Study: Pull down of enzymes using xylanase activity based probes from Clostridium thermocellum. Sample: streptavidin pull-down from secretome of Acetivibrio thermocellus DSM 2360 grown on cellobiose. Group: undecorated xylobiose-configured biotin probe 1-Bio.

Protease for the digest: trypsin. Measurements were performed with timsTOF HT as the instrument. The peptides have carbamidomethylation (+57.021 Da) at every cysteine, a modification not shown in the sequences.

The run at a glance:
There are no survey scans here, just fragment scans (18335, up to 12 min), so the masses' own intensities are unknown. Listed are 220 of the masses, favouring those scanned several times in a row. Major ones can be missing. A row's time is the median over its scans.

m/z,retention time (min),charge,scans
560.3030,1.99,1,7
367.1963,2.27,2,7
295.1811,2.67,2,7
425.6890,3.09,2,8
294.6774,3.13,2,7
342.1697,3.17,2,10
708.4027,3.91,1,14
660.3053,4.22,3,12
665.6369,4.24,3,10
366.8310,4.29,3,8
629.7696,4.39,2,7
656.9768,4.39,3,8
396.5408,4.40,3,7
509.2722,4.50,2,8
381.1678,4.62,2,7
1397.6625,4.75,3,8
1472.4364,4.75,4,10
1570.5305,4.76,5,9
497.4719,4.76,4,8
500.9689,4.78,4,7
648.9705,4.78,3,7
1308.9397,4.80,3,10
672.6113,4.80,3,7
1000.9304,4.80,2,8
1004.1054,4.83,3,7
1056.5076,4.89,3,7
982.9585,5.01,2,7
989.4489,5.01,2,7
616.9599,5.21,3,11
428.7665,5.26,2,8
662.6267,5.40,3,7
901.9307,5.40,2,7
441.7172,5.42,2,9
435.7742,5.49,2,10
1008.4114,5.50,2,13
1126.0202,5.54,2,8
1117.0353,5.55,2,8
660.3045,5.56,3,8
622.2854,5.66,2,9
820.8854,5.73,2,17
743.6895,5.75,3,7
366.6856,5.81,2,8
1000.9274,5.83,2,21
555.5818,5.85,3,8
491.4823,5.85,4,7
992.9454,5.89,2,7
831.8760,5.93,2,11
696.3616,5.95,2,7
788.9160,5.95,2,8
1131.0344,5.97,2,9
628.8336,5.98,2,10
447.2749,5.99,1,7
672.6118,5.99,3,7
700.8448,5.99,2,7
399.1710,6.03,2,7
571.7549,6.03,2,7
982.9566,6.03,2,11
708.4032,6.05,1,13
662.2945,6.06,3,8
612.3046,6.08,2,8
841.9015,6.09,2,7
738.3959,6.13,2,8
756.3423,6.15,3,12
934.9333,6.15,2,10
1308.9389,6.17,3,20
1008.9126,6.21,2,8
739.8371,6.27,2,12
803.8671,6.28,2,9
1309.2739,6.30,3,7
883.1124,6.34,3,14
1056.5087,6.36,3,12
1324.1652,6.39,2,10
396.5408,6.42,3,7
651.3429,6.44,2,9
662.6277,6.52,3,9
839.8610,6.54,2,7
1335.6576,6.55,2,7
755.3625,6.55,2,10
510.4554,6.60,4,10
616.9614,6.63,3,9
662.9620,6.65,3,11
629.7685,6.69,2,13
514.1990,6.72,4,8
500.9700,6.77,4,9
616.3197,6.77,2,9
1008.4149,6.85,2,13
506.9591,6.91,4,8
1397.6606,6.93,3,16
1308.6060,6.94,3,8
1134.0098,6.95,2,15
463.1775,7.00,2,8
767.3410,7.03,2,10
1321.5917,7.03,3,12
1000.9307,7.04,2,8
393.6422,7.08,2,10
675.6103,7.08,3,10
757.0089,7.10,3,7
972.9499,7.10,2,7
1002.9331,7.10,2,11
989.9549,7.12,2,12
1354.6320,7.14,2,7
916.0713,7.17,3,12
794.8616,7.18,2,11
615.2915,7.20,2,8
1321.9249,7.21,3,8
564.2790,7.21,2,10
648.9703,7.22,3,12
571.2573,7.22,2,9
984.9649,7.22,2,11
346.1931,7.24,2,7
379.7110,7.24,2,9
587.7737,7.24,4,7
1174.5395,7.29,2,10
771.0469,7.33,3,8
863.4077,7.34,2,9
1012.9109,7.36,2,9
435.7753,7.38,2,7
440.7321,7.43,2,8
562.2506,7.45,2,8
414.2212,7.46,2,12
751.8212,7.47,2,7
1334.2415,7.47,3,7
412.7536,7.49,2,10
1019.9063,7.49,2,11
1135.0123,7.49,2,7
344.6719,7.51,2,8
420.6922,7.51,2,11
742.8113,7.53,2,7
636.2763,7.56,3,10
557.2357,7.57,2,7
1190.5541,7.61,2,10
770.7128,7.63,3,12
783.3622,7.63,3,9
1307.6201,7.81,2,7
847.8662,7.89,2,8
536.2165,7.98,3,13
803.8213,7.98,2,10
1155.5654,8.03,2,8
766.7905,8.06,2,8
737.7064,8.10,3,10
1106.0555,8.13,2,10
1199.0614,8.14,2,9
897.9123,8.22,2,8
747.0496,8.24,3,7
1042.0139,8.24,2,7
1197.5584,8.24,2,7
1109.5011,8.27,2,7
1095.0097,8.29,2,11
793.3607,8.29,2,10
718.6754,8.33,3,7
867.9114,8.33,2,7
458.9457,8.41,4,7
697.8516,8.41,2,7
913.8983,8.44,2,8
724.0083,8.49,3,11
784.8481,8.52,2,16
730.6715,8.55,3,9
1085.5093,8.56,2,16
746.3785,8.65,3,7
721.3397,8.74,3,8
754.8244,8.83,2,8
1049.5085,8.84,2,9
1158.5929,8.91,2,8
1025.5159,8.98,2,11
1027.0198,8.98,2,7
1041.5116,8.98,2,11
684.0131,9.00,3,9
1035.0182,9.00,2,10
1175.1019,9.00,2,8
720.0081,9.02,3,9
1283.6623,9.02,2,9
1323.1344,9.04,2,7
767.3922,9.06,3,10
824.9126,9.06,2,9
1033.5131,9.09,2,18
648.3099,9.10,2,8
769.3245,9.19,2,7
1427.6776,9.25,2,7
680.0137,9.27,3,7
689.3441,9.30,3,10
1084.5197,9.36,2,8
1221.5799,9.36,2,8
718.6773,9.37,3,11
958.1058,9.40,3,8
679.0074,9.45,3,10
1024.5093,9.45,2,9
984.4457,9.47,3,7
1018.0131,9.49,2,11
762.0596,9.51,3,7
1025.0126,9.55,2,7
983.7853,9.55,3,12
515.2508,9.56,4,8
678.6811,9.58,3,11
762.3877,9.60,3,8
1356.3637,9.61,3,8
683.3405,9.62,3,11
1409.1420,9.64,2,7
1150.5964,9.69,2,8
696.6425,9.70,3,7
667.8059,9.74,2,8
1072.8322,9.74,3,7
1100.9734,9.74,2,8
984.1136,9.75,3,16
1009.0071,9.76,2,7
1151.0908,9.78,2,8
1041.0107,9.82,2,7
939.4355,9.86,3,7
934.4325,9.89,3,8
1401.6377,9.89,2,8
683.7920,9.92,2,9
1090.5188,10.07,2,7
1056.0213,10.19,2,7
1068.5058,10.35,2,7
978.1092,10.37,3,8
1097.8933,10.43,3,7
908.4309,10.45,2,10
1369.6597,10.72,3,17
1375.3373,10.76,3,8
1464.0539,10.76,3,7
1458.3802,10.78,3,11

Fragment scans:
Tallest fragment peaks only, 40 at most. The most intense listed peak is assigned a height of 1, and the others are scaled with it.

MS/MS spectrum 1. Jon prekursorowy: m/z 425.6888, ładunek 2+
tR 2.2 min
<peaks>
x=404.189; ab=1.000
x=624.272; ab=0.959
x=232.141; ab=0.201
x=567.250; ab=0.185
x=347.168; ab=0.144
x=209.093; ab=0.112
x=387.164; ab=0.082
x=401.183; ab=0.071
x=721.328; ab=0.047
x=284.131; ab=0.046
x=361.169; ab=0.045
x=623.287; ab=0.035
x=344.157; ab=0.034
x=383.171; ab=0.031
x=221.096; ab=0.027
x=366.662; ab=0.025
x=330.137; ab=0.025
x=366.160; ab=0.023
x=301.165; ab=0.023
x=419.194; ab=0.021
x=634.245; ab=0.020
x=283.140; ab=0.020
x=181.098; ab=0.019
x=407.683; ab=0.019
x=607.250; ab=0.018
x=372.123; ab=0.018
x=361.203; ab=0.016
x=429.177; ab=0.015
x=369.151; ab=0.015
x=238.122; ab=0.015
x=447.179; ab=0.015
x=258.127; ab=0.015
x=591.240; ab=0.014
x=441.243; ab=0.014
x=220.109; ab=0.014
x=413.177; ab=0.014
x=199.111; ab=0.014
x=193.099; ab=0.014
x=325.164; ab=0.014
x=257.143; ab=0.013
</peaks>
Assignments:
- 232.141: y2
- 347.168: y3
- 404.189: y4
- 567.250: y5
- 284.131: y5^2
- 624.272: y6
- 721.328: y7
- 361.169: y7^2
- 447.179: b4
- 330.137: y3-NH3
- 387.164: y4-NH3
- 607.250: y6-NH3
- 209.093: b2-H2O
- 429.177: b4-H2O
- 199.111: a2
- 419.194: a4
Best candidate: EPGYGN[Deamidated]GR
Posterior probability: 99%
From: Beta-xylanase (Cthe_0912, A3DDW7)

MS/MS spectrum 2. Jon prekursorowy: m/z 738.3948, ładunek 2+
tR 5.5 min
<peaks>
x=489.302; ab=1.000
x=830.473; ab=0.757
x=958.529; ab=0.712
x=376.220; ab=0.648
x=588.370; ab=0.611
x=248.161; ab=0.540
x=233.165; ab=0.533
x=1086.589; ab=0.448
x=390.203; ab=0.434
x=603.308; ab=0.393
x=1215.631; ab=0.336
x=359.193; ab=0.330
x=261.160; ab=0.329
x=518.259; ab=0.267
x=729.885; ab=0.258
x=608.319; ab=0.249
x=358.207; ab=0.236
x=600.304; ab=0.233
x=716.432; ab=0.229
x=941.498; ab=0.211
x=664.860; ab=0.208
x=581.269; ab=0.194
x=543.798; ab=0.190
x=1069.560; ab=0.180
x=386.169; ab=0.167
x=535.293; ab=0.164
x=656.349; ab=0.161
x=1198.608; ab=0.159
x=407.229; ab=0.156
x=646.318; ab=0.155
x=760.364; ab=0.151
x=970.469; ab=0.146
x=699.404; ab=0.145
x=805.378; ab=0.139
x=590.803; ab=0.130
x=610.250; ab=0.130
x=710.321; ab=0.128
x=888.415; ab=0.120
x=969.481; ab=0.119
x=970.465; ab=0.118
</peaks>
Assignments:
- 248.161: y2
- 376.220: y3
- 489.302: y4
- 588.370: y5
- 716.432: y6
- 830.473: y7
- 958.529: y8
- 1086.589: y9
- 543.798: y9^2
- 1215.631: y10
- 608.319: y10^2
- 664.860: y11^2
- 261.160: b2
- 390.203: b3
- 518.259: b4
- 646.318: b5
- 760.364: b6
- 888.415: b7
- 358.207: y3-H2O
- 359.193: y3-NH3
- 699.404: y6-NH3
- 407.229: y7-NH3^2
- 941.498: y8-NH3
- 1069.560: y9-NH3
- 1198.608: y10-NH3
- 656.349: y11-NH3^2
- 969.481: b8-H2O
- 970.465: b8-NH3
- 233.165: a2
- 729.885: precursor-NH3^2
- 386.169: internal-EQQ
Best candidate: FLEQQNQVLQTK
Posterior probability: 99%
From: Keratin, type II cytoskeletal 1 (KRT1, P04264, Homo sapiens) (or a close relative), a common contaminant

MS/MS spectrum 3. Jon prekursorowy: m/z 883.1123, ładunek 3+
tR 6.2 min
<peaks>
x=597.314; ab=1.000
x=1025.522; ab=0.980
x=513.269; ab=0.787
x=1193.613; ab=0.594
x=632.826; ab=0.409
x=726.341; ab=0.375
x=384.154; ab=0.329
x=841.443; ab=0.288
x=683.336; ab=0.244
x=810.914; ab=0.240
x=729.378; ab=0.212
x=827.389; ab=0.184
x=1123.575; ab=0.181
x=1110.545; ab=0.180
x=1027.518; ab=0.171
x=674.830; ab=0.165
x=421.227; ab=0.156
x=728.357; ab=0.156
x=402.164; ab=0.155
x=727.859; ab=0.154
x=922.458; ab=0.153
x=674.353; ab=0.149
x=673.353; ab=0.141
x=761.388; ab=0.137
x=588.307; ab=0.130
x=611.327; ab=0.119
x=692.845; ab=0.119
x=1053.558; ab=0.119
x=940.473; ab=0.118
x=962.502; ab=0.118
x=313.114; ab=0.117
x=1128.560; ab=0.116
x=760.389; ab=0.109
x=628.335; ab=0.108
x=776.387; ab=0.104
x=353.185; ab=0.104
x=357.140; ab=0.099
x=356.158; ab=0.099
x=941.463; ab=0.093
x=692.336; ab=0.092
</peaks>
Assignments:
- 673.353: y6
- 841.443: y8
- 421.227: y8^2
- 1025.522: y10
- 513.269: y10^2
- 1193.613: y12
- 597.314: y12^2
- 632.826: y13^2
- 760.389: y16^2
- 810.914: y17^2
- 1123.575: y23^2
- 402.164: b5
- 726.341: b8
- 827.389: b9
- 940.473: b10
- 1027.518: b11
- 1128.560: b12
- 588.307: y12-H2O^2
- 313.114: b4-H2O
- 384.154: b5-H2O
- 922.458: b10-H2O
- 1110.545: b12-H2O
Best candidate: DGASAPQVTLSTPSAAPAPSPAPAQETK
Posterior probability: 90%
From: Biotin/lipoyl attachment domain-containing protein (Cthe_0700, A3DDA6)

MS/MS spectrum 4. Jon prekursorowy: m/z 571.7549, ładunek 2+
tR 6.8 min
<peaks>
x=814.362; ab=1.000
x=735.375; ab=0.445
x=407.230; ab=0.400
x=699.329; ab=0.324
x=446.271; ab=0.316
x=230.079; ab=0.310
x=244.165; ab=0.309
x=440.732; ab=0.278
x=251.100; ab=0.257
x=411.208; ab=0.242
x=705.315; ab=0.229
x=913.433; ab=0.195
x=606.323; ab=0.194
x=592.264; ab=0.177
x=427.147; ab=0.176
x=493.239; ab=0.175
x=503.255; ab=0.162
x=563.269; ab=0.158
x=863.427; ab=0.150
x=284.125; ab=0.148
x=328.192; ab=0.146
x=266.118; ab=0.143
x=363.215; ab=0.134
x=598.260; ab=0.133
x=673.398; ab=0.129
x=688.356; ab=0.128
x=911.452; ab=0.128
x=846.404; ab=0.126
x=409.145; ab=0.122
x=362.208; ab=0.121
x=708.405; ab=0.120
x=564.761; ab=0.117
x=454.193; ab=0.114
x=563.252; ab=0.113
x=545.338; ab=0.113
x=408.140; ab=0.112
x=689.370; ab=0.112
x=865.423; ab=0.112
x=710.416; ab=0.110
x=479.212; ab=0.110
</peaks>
Assignments:
- 244.165: y2
- 407.230: y3
- 699.329: y5
- 814.362: y6
- 913.433: y7
- 230.079: b2
- 427.147: b4-NH3
- 408.140: internal-DEY
Best candidate: DNVDEYYPK
Posterior probability: 99%
From: Periplasmic binding protein/LacI transcriptional regulator (Cthe_0393, A3DCF2)

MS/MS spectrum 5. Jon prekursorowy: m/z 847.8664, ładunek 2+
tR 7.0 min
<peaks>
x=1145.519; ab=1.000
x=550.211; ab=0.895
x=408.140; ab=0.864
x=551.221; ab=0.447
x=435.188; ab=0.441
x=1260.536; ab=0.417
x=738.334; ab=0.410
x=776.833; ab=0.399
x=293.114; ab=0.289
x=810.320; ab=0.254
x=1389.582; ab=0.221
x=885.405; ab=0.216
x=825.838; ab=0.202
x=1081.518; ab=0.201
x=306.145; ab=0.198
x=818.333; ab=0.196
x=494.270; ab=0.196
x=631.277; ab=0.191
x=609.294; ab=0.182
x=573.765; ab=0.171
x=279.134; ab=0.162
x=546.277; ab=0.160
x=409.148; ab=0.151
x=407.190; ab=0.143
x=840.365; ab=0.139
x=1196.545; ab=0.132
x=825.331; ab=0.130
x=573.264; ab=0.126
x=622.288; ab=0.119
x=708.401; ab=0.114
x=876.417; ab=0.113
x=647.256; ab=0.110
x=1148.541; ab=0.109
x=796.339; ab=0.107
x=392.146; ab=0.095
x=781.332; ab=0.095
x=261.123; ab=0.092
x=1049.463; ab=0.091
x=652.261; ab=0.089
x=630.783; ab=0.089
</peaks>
Assignments:
- 494.270: y4
- 609.294: y5
- 738.334: y6
- 885.405: y7
- 1145.519: y9
- 573.264: y9^2
- 1260.536: y10
- 630.783: y10^2
- 1389.582: y11
- 776.833: y12^2
- 306.145: b3
- 435.188: b4
- 550.211: b5
- 647.256: b6
- 810.320: b7
- 1081.518: y9-CH4SO
- 1196.545: y10-CH4SO
- 407.190: a4
- 261.123: internal-PY
- 293.114: internal-YE
- 392.146: internal-FED
- 408.140: internal-YED
- 652.261: internal-PYFED
- 573.765: y9^2 M+1
Best candidate: AAYEDPYFEDSLM[Oxidation]K
Posterior probability: 99%
From: Extracellular solute-binding protein family 1 (Cthe_1020, A3DE73)

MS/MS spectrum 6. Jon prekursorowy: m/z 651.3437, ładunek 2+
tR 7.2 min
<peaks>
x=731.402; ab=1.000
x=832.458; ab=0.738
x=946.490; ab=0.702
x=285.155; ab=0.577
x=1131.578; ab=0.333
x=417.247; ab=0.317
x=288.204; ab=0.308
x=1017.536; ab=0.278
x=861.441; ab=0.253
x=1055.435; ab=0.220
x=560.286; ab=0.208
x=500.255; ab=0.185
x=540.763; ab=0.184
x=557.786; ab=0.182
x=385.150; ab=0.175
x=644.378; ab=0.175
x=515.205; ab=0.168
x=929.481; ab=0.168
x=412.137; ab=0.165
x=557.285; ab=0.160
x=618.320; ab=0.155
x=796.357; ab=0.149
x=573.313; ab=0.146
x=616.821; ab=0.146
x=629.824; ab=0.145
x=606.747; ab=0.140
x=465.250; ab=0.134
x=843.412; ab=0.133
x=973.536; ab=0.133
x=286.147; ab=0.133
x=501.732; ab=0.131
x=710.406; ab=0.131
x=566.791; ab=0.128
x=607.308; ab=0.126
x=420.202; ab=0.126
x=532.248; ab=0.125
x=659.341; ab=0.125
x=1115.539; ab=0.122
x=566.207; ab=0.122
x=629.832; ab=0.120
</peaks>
Assignments:
- 288.204: y2
- 417.247: y3
- 644.378: y5
- 731.402: y6
- 832.458: y7
- 946.490: y8
- 1017.536: y9
- 1131.578: y10
- 285.155: b3
- 929.481: y8-NH3
- 500.255: y9-H2O^2
- 557.285: y10-H2O^2
- 557.786: y10-NH3^2
Best candidate: VANANTSNIELR
Posterior probability: 99%
From: Endo-1,4-beta-xylanase Z (xynZ, P10478)

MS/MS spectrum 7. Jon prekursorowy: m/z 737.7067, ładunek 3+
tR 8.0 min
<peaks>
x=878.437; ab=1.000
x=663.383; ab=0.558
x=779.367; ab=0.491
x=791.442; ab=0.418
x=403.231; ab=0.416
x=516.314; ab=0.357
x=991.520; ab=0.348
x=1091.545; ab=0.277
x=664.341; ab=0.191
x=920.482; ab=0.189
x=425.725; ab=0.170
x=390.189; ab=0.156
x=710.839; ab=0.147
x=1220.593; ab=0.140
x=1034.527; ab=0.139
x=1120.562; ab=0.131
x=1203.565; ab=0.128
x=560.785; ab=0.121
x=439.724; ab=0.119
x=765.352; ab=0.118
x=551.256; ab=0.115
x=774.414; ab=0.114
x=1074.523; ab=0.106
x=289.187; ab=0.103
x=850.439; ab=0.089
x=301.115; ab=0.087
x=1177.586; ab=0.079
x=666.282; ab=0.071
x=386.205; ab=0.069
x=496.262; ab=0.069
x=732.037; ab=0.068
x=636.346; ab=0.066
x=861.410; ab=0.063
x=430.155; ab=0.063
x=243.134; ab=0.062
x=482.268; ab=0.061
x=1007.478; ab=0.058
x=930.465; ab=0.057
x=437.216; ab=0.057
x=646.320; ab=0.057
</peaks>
Assignments:
- 289.187: y3
- 403.231: y4
- 516.314: y5
- 663.383: y6
- 791.442: y7
- 920.482: y8
- 1034.527: y9
- 1091.545: y10
- 1220.593: y11
- 437.216: b4
- 551.256: b5
- 664.341: b6
- 779.367: b7
- 390.189: b7^2
- 878.437: b8
- 439.724: b8^2
- 991.520: b9
- 496.262: b9^2
- 1120.562: b10
- 560.785: b10^2
- 1177.586: b11
- 646.320: b12^2
- 710.839: b13^2
- 386.205: y4-NH3
- 774.414: y7-NH3
- 1074.523: y10-NH3
- 1203.565: y11-NH3
- 861.410: b8-NH3
- 636.346: a6
- 850.439: a8
- 732.037: precursor-NH3^3
- 243.134: internal-LE
- 301.115: internal-EGN
- 430.155: internal-EGNE
Best candidate: LGEHNIDVLEGNEQFINAAK
Posterior probability: 99%
From: Trypsin (P00761, Sus scrofa), a common contaminant

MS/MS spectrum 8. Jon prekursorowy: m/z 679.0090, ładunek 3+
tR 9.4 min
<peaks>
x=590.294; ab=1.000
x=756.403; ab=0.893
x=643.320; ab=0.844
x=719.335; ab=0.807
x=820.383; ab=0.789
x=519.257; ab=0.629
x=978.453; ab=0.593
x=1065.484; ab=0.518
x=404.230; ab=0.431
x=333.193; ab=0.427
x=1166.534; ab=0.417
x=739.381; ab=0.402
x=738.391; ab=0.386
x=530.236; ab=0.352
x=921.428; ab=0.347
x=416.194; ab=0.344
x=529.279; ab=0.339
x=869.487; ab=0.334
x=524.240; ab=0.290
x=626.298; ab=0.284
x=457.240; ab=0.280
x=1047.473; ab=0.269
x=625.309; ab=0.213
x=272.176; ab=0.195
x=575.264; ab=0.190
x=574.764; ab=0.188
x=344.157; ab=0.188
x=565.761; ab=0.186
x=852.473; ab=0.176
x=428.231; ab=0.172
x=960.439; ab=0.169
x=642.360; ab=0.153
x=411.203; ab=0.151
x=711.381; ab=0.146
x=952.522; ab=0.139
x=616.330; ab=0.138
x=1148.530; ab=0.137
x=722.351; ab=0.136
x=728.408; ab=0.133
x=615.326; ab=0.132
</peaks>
Assignments:
- 333.193: y2
- 404.230: y3
- 519.257: y4
- 590.294: y5
- 719.335: y6
- 820.383: y7
- 921.428: y8
- 978.453: y9
- 1065.484: y10
- 1166.534: y11
- 457.240: b4
- 643.320: b5
- 756.403: b6
- 869.487: b7
- 960.439: y9-H2O
- 1047.473: y10-H2O
- 524.240: y10-H2O^2
- 1148.530: y11-H2O
- 574.764: y11-H2O^2
- 625.309: b5-H2O
- 626.298: b5-NH3
- 738.391: b6-H2O
- 739.381: b6-NH3
- 952.522: b8-H2O
- 615.326: a5
- 728.408: a6
- 344.157: internal-NTQ
- 416.194: internal-TQW
- 428.231: internal-QWL
- 529.279: internal-TQWL
- 530.236: internal-NTQW
- 575.264: y11-H2O^2 M+1
Best candidate: INTQWLLTSGTTEAN[Deamidated]AWK
Posterior probability: 99%
From: Streptavidin (P22629, Streptomyces avidinii), a common contaminant

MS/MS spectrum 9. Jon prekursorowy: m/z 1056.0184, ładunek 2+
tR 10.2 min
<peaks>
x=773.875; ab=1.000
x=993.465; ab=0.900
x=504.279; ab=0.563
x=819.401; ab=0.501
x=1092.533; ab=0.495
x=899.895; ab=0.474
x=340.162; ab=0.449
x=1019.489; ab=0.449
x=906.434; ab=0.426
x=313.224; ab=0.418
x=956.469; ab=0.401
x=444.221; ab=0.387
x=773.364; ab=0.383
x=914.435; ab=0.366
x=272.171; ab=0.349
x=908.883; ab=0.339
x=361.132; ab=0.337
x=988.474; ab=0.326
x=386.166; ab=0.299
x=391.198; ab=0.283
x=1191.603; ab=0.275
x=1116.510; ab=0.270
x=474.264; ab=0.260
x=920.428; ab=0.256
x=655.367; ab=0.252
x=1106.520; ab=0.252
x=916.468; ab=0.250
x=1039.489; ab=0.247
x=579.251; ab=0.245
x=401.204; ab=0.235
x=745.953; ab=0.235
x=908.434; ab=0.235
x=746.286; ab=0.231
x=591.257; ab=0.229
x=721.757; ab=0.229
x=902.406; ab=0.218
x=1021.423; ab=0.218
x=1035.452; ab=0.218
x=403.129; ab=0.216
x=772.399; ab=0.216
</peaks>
Assignments:
- 272.171: y2
- 444.221: y4
- 819.401: y7
- 906.434: y8
- 993.465: y9
- 1092.533: y10
- 1191.603: y11
- 914.435: y17^2
- 504.279: b5
- 920.428: b9
Best candidate: GILGYTEDAVVSSDFIGDPR
Posterior probability: 90%
From: Glyceraldehyde-3-phosphate dehydrogenase (Cthe_0137, A3DBP9)

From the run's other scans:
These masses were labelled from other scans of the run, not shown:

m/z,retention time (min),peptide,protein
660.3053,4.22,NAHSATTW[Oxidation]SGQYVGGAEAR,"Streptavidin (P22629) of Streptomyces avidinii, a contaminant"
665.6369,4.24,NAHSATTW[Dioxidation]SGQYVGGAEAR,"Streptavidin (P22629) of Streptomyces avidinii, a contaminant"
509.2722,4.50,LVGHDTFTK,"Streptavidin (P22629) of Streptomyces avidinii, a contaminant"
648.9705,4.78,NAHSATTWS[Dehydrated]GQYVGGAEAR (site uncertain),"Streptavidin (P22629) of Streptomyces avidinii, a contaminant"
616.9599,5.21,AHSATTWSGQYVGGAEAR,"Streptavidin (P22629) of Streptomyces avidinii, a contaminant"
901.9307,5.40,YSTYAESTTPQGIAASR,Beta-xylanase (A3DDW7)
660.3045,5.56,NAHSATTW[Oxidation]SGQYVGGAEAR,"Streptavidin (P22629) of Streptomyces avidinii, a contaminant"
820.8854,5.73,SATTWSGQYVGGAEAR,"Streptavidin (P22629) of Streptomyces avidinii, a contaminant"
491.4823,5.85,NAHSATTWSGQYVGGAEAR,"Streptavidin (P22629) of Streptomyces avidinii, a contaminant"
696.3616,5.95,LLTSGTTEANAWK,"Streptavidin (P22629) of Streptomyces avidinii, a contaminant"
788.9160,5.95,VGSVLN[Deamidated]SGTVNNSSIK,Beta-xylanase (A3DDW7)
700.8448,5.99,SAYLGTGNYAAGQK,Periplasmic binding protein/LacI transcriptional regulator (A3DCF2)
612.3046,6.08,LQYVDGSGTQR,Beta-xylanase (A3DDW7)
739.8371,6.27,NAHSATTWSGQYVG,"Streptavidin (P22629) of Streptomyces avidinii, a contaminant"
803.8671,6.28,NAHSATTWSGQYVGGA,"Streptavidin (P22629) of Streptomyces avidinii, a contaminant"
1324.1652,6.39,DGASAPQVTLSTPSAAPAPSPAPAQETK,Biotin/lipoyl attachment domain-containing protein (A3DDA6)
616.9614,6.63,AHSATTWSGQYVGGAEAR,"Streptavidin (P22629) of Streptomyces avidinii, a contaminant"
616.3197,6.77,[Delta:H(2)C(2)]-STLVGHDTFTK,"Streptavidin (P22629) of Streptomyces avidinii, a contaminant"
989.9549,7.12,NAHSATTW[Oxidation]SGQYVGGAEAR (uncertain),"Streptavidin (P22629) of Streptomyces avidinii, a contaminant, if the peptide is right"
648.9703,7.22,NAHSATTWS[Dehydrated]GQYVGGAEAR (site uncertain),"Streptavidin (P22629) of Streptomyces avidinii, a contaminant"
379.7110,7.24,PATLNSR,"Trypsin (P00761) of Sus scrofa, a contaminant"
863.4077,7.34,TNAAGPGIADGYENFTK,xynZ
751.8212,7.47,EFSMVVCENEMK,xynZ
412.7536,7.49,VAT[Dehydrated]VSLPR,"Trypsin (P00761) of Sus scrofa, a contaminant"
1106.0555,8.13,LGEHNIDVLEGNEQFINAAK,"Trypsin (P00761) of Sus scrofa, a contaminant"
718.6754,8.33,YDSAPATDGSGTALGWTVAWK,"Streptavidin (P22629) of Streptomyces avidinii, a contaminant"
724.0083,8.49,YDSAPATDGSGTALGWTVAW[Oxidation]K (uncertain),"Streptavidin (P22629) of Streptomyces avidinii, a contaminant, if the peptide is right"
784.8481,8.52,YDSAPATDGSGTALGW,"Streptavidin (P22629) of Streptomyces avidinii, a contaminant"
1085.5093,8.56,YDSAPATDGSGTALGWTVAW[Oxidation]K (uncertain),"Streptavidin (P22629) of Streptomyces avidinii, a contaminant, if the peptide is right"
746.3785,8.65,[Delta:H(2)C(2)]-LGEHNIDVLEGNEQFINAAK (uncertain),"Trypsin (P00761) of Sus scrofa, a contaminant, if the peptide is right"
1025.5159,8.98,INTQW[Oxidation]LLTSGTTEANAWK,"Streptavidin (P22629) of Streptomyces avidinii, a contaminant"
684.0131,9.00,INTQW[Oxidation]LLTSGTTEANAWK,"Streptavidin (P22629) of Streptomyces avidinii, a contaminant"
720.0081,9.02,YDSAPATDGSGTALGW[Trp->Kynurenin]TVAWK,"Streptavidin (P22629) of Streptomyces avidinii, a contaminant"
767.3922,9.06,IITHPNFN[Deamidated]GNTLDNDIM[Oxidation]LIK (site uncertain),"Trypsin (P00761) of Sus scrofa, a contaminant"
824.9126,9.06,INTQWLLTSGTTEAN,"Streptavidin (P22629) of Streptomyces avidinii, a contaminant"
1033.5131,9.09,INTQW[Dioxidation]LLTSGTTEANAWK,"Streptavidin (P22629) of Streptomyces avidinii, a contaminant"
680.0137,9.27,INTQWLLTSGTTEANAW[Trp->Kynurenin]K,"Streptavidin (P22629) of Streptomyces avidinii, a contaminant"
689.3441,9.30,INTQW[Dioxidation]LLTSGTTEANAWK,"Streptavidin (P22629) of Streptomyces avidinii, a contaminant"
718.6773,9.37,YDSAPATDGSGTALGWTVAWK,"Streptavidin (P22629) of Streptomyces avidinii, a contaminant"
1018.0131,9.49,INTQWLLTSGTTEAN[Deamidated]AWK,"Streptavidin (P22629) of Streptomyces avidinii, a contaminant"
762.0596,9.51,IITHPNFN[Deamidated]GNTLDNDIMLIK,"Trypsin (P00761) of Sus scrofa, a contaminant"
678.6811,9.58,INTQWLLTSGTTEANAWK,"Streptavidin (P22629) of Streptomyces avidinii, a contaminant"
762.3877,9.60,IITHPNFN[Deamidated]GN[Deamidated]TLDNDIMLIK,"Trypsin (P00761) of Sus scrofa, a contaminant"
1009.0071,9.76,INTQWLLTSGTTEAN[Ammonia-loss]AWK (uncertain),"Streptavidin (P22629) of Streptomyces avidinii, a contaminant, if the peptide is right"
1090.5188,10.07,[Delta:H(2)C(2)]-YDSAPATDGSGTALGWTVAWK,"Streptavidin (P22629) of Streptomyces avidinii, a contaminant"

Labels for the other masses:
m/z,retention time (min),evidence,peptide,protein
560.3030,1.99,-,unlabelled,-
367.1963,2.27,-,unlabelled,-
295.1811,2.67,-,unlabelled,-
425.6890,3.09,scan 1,EPGYGN[Deamidated]GR,Beta-xylanase (A3DDW7)
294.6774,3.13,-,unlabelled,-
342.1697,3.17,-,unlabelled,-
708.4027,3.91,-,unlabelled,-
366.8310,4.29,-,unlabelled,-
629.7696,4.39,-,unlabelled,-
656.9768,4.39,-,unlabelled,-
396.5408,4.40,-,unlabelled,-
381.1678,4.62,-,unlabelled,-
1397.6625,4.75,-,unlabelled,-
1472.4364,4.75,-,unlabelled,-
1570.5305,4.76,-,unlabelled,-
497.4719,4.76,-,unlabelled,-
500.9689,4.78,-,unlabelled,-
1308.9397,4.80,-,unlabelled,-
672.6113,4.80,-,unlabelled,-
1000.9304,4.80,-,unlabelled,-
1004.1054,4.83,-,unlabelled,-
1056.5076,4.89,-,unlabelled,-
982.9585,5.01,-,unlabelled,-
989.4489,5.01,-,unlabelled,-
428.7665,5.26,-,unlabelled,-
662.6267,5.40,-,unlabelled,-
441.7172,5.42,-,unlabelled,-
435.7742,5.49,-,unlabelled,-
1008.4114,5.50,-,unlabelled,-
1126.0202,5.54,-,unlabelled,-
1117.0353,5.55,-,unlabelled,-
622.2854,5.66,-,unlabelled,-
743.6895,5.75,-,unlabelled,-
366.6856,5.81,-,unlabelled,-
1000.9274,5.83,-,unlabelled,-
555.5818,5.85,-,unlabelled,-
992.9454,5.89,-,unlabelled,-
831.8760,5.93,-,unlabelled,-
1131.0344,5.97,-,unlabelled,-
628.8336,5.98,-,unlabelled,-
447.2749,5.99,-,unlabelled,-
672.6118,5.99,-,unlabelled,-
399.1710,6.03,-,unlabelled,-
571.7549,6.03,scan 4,DNVDEYYPK,Periplasmic binding protein/LacI transcriptional regulator (A3DCF2)
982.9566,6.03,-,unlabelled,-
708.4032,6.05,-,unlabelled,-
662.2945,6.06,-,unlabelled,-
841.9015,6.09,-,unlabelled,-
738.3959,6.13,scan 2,FLEQQNQVLQTK,"KRT1 of Homo sapiens (or a close relative), a contaminant"
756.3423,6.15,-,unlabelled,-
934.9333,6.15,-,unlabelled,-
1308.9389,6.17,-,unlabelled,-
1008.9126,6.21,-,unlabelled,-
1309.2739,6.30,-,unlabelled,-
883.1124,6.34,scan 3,DGASAPQVTLSTPSAAPAPSPAPAQETK,Biotin/lipoyl attachment domain-containing protein (A3DDA6)
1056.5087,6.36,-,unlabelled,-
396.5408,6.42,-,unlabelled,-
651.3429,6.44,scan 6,VANANTSNIELR,xynZ
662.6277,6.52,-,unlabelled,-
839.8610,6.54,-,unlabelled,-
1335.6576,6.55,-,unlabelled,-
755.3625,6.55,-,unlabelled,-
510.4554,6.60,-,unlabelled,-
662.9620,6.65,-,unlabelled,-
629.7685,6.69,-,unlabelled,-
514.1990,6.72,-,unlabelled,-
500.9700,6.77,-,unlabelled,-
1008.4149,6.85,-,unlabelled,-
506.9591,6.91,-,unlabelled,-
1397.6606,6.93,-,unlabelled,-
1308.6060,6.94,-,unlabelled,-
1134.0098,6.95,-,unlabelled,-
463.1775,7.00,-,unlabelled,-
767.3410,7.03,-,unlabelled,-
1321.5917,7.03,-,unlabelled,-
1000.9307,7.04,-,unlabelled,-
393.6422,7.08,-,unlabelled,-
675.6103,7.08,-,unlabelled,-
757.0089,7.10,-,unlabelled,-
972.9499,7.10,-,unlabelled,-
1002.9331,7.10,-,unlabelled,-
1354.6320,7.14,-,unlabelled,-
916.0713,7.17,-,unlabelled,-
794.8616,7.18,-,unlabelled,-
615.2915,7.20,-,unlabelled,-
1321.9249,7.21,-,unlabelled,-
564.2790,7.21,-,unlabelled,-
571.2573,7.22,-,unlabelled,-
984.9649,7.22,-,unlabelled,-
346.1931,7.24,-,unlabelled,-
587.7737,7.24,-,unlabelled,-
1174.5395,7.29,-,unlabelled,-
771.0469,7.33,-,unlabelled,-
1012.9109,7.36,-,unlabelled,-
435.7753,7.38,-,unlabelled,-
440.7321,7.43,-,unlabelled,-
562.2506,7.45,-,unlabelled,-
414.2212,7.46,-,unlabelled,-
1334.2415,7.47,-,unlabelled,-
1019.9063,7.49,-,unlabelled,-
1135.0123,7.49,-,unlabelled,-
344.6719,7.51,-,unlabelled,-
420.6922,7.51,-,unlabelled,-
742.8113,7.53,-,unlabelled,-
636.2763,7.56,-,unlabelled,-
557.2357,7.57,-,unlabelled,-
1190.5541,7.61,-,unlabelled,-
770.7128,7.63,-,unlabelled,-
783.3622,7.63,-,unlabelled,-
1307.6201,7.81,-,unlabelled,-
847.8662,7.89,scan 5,AAYEDPYFEDSLM[Oxidation]K,Extracellular solute-binding protein family 1 (A3DE73)
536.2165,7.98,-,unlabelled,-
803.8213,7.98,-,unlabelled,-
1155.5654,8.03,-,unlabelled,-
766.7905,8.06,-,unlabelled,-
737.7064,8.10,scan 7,LGEHNIDVLEGNEQFINAAK,"Trypsin (P00761) of Sus scrofa, a contaminant"
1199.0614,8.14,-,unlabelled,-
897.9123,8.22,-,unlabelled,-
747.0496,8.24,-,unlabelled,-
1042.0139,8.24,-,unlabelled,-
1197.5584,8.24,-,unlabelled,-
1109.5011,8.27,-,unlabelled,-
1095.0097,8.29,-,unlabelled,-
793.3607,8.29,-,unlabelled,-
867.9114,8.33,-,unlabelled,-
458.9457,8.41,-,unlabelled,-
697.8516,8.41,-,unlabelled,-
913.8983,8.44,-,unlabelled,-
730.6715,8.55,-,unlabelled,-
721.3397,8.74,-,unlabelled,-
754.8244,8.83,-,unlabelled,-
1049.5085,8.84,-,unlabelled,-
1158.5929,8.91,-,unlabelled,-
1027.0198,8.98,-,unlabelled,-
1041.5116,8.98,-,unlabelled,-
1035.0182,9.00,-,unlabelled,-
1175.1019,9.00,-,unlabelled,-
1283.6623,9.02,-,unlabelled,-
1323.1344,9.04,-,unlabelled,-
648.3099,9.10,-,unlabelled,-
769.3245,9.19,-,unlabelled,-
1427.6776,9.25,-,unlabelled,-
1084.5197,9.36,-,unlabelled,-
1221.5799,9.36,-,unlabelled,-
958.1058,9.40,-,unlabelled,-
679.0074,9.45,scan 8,INTQWLLTSGTTEAN[Deamidated]AWK,"Streptavidin (P22629) of Streptomyces avidinii, a contaminant"
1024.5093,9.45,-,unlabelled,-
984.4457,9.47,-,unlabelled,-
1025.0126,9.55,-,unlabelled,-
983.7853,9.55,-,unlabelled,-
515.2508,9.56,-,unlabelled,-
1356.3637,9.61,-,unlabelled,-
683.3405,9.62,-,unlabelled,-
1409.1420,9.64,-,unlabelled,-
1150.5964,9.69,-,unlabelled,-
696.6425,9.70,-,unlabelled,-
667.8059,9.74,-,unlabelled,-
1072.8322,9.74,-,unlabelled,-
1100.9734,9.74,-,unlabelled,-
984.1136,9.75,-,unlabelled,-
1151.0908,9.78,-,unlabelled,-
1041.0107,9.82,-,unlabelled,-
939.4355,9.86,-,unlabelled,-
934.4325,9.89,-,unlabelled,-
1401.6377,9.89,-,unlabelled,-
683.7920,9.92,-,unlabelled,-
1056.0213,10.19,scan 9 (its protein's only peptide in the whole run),GILGYTEDAVVSSDFIGDPR,Glyceraldehyde-3-phosphate dehydrogenase (A3DBP9) (rests on one peptide)
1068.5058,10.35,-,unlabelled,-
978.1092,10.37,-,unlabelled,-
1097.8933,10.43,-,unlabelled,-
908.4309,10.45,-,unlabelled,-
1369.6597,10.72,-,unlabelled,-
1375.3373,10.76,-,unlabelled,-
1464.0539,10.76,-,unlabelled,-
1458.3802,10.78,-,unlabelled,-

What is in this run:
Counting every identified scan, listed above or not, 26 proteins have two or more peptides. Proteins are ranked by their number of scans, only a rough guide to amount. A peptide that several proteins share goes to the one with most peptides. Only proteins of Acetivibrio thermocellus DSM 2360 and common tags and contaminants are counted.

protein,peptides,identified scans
"Streptavidin (P22629, Streptomyces avidinii), a common contaminant",64,868
"Beta-xylanase (Cthe_0912, A3DDW7)",55,215
"Trypsin (P00761, Sus scrofa), a common contaminant",28,195
"Endo-1,4-beta-xylanase Z (xynZ, P10478)",51,188
"Beta-xylanase (Cthe_1838, A3DGI0)",30,104
"Keratin, type II cytoskeletal 1 (KRT1, P04264, Homo sapiens), a common contaminant",38,98
"Keratin, type I cytoskeletal 9 (KRT9, P35527, Homo sapiens), a common contaminant",24,77
"Extracellular solute-binding protein family 1 (Cthe_1020, A3DE73)",20,65
"Periplasmic binding protein/LacI transcriptional regulator (Cthe_0393, A3DCF2)",14,57
"Keratin, type I cytoskeletal 10 (KRT10, P13645, Homo sapiens), a common contaminant",20,56
"Biotin/lipoyl attachment domain-containing protein (Cthe_0700, A3DDA6)",10,41
"Keratin, type II cytoskeletal 2 epidermal (KRT2, P35908, Homo sapiens), a common contaminant",22,33
"Lipoprotein (Cthe_1555, A3DFQ2)",9,17
"Ig domain protein (Cthe_2348, A3DHX1)",9,12
"Aldehyde-alcohol dehydrogenase (Cthe_0423, A3DCI2)",8,10
"Copper amine oxidase-like domain-containing protein (Cthe_1912, A3DGQ2)",8,9
"Beta-xylanase (Cthe_2590, A3DIL1)",6,9
"Flotillin-like protein FloA (floA, A3DDR3)",6,6
"Keratin, type II cytoskeletal 5 (KRT5, P13647, Homo sapiens), a common contaminant",4,4
"Keratin, type I cytoskeletal 14 (KRT14, P02533, Homo sapiens), a common contaminant",4,4
"Hornerin (HRNR, Q86YZ3, Homo sapiens), a common contaminant",4,4
"Iron-containing alcohol dehydrogenase (Cthe_0394, A3DCF3)",4,4
"Carbohydrate-binding CenC domain protein (Cthe_2805, A3DJ75)",3,4
"Protein translocase subunit SecD (secD, A3DDV9)",2,4
"Alcohol dehydrogenase GroES domain protein (Cthe_0388, A3DCE7)",3,3
"H+transporting two-sector ATPase C subunit (Cthe_2263, A3DHN6)",2,2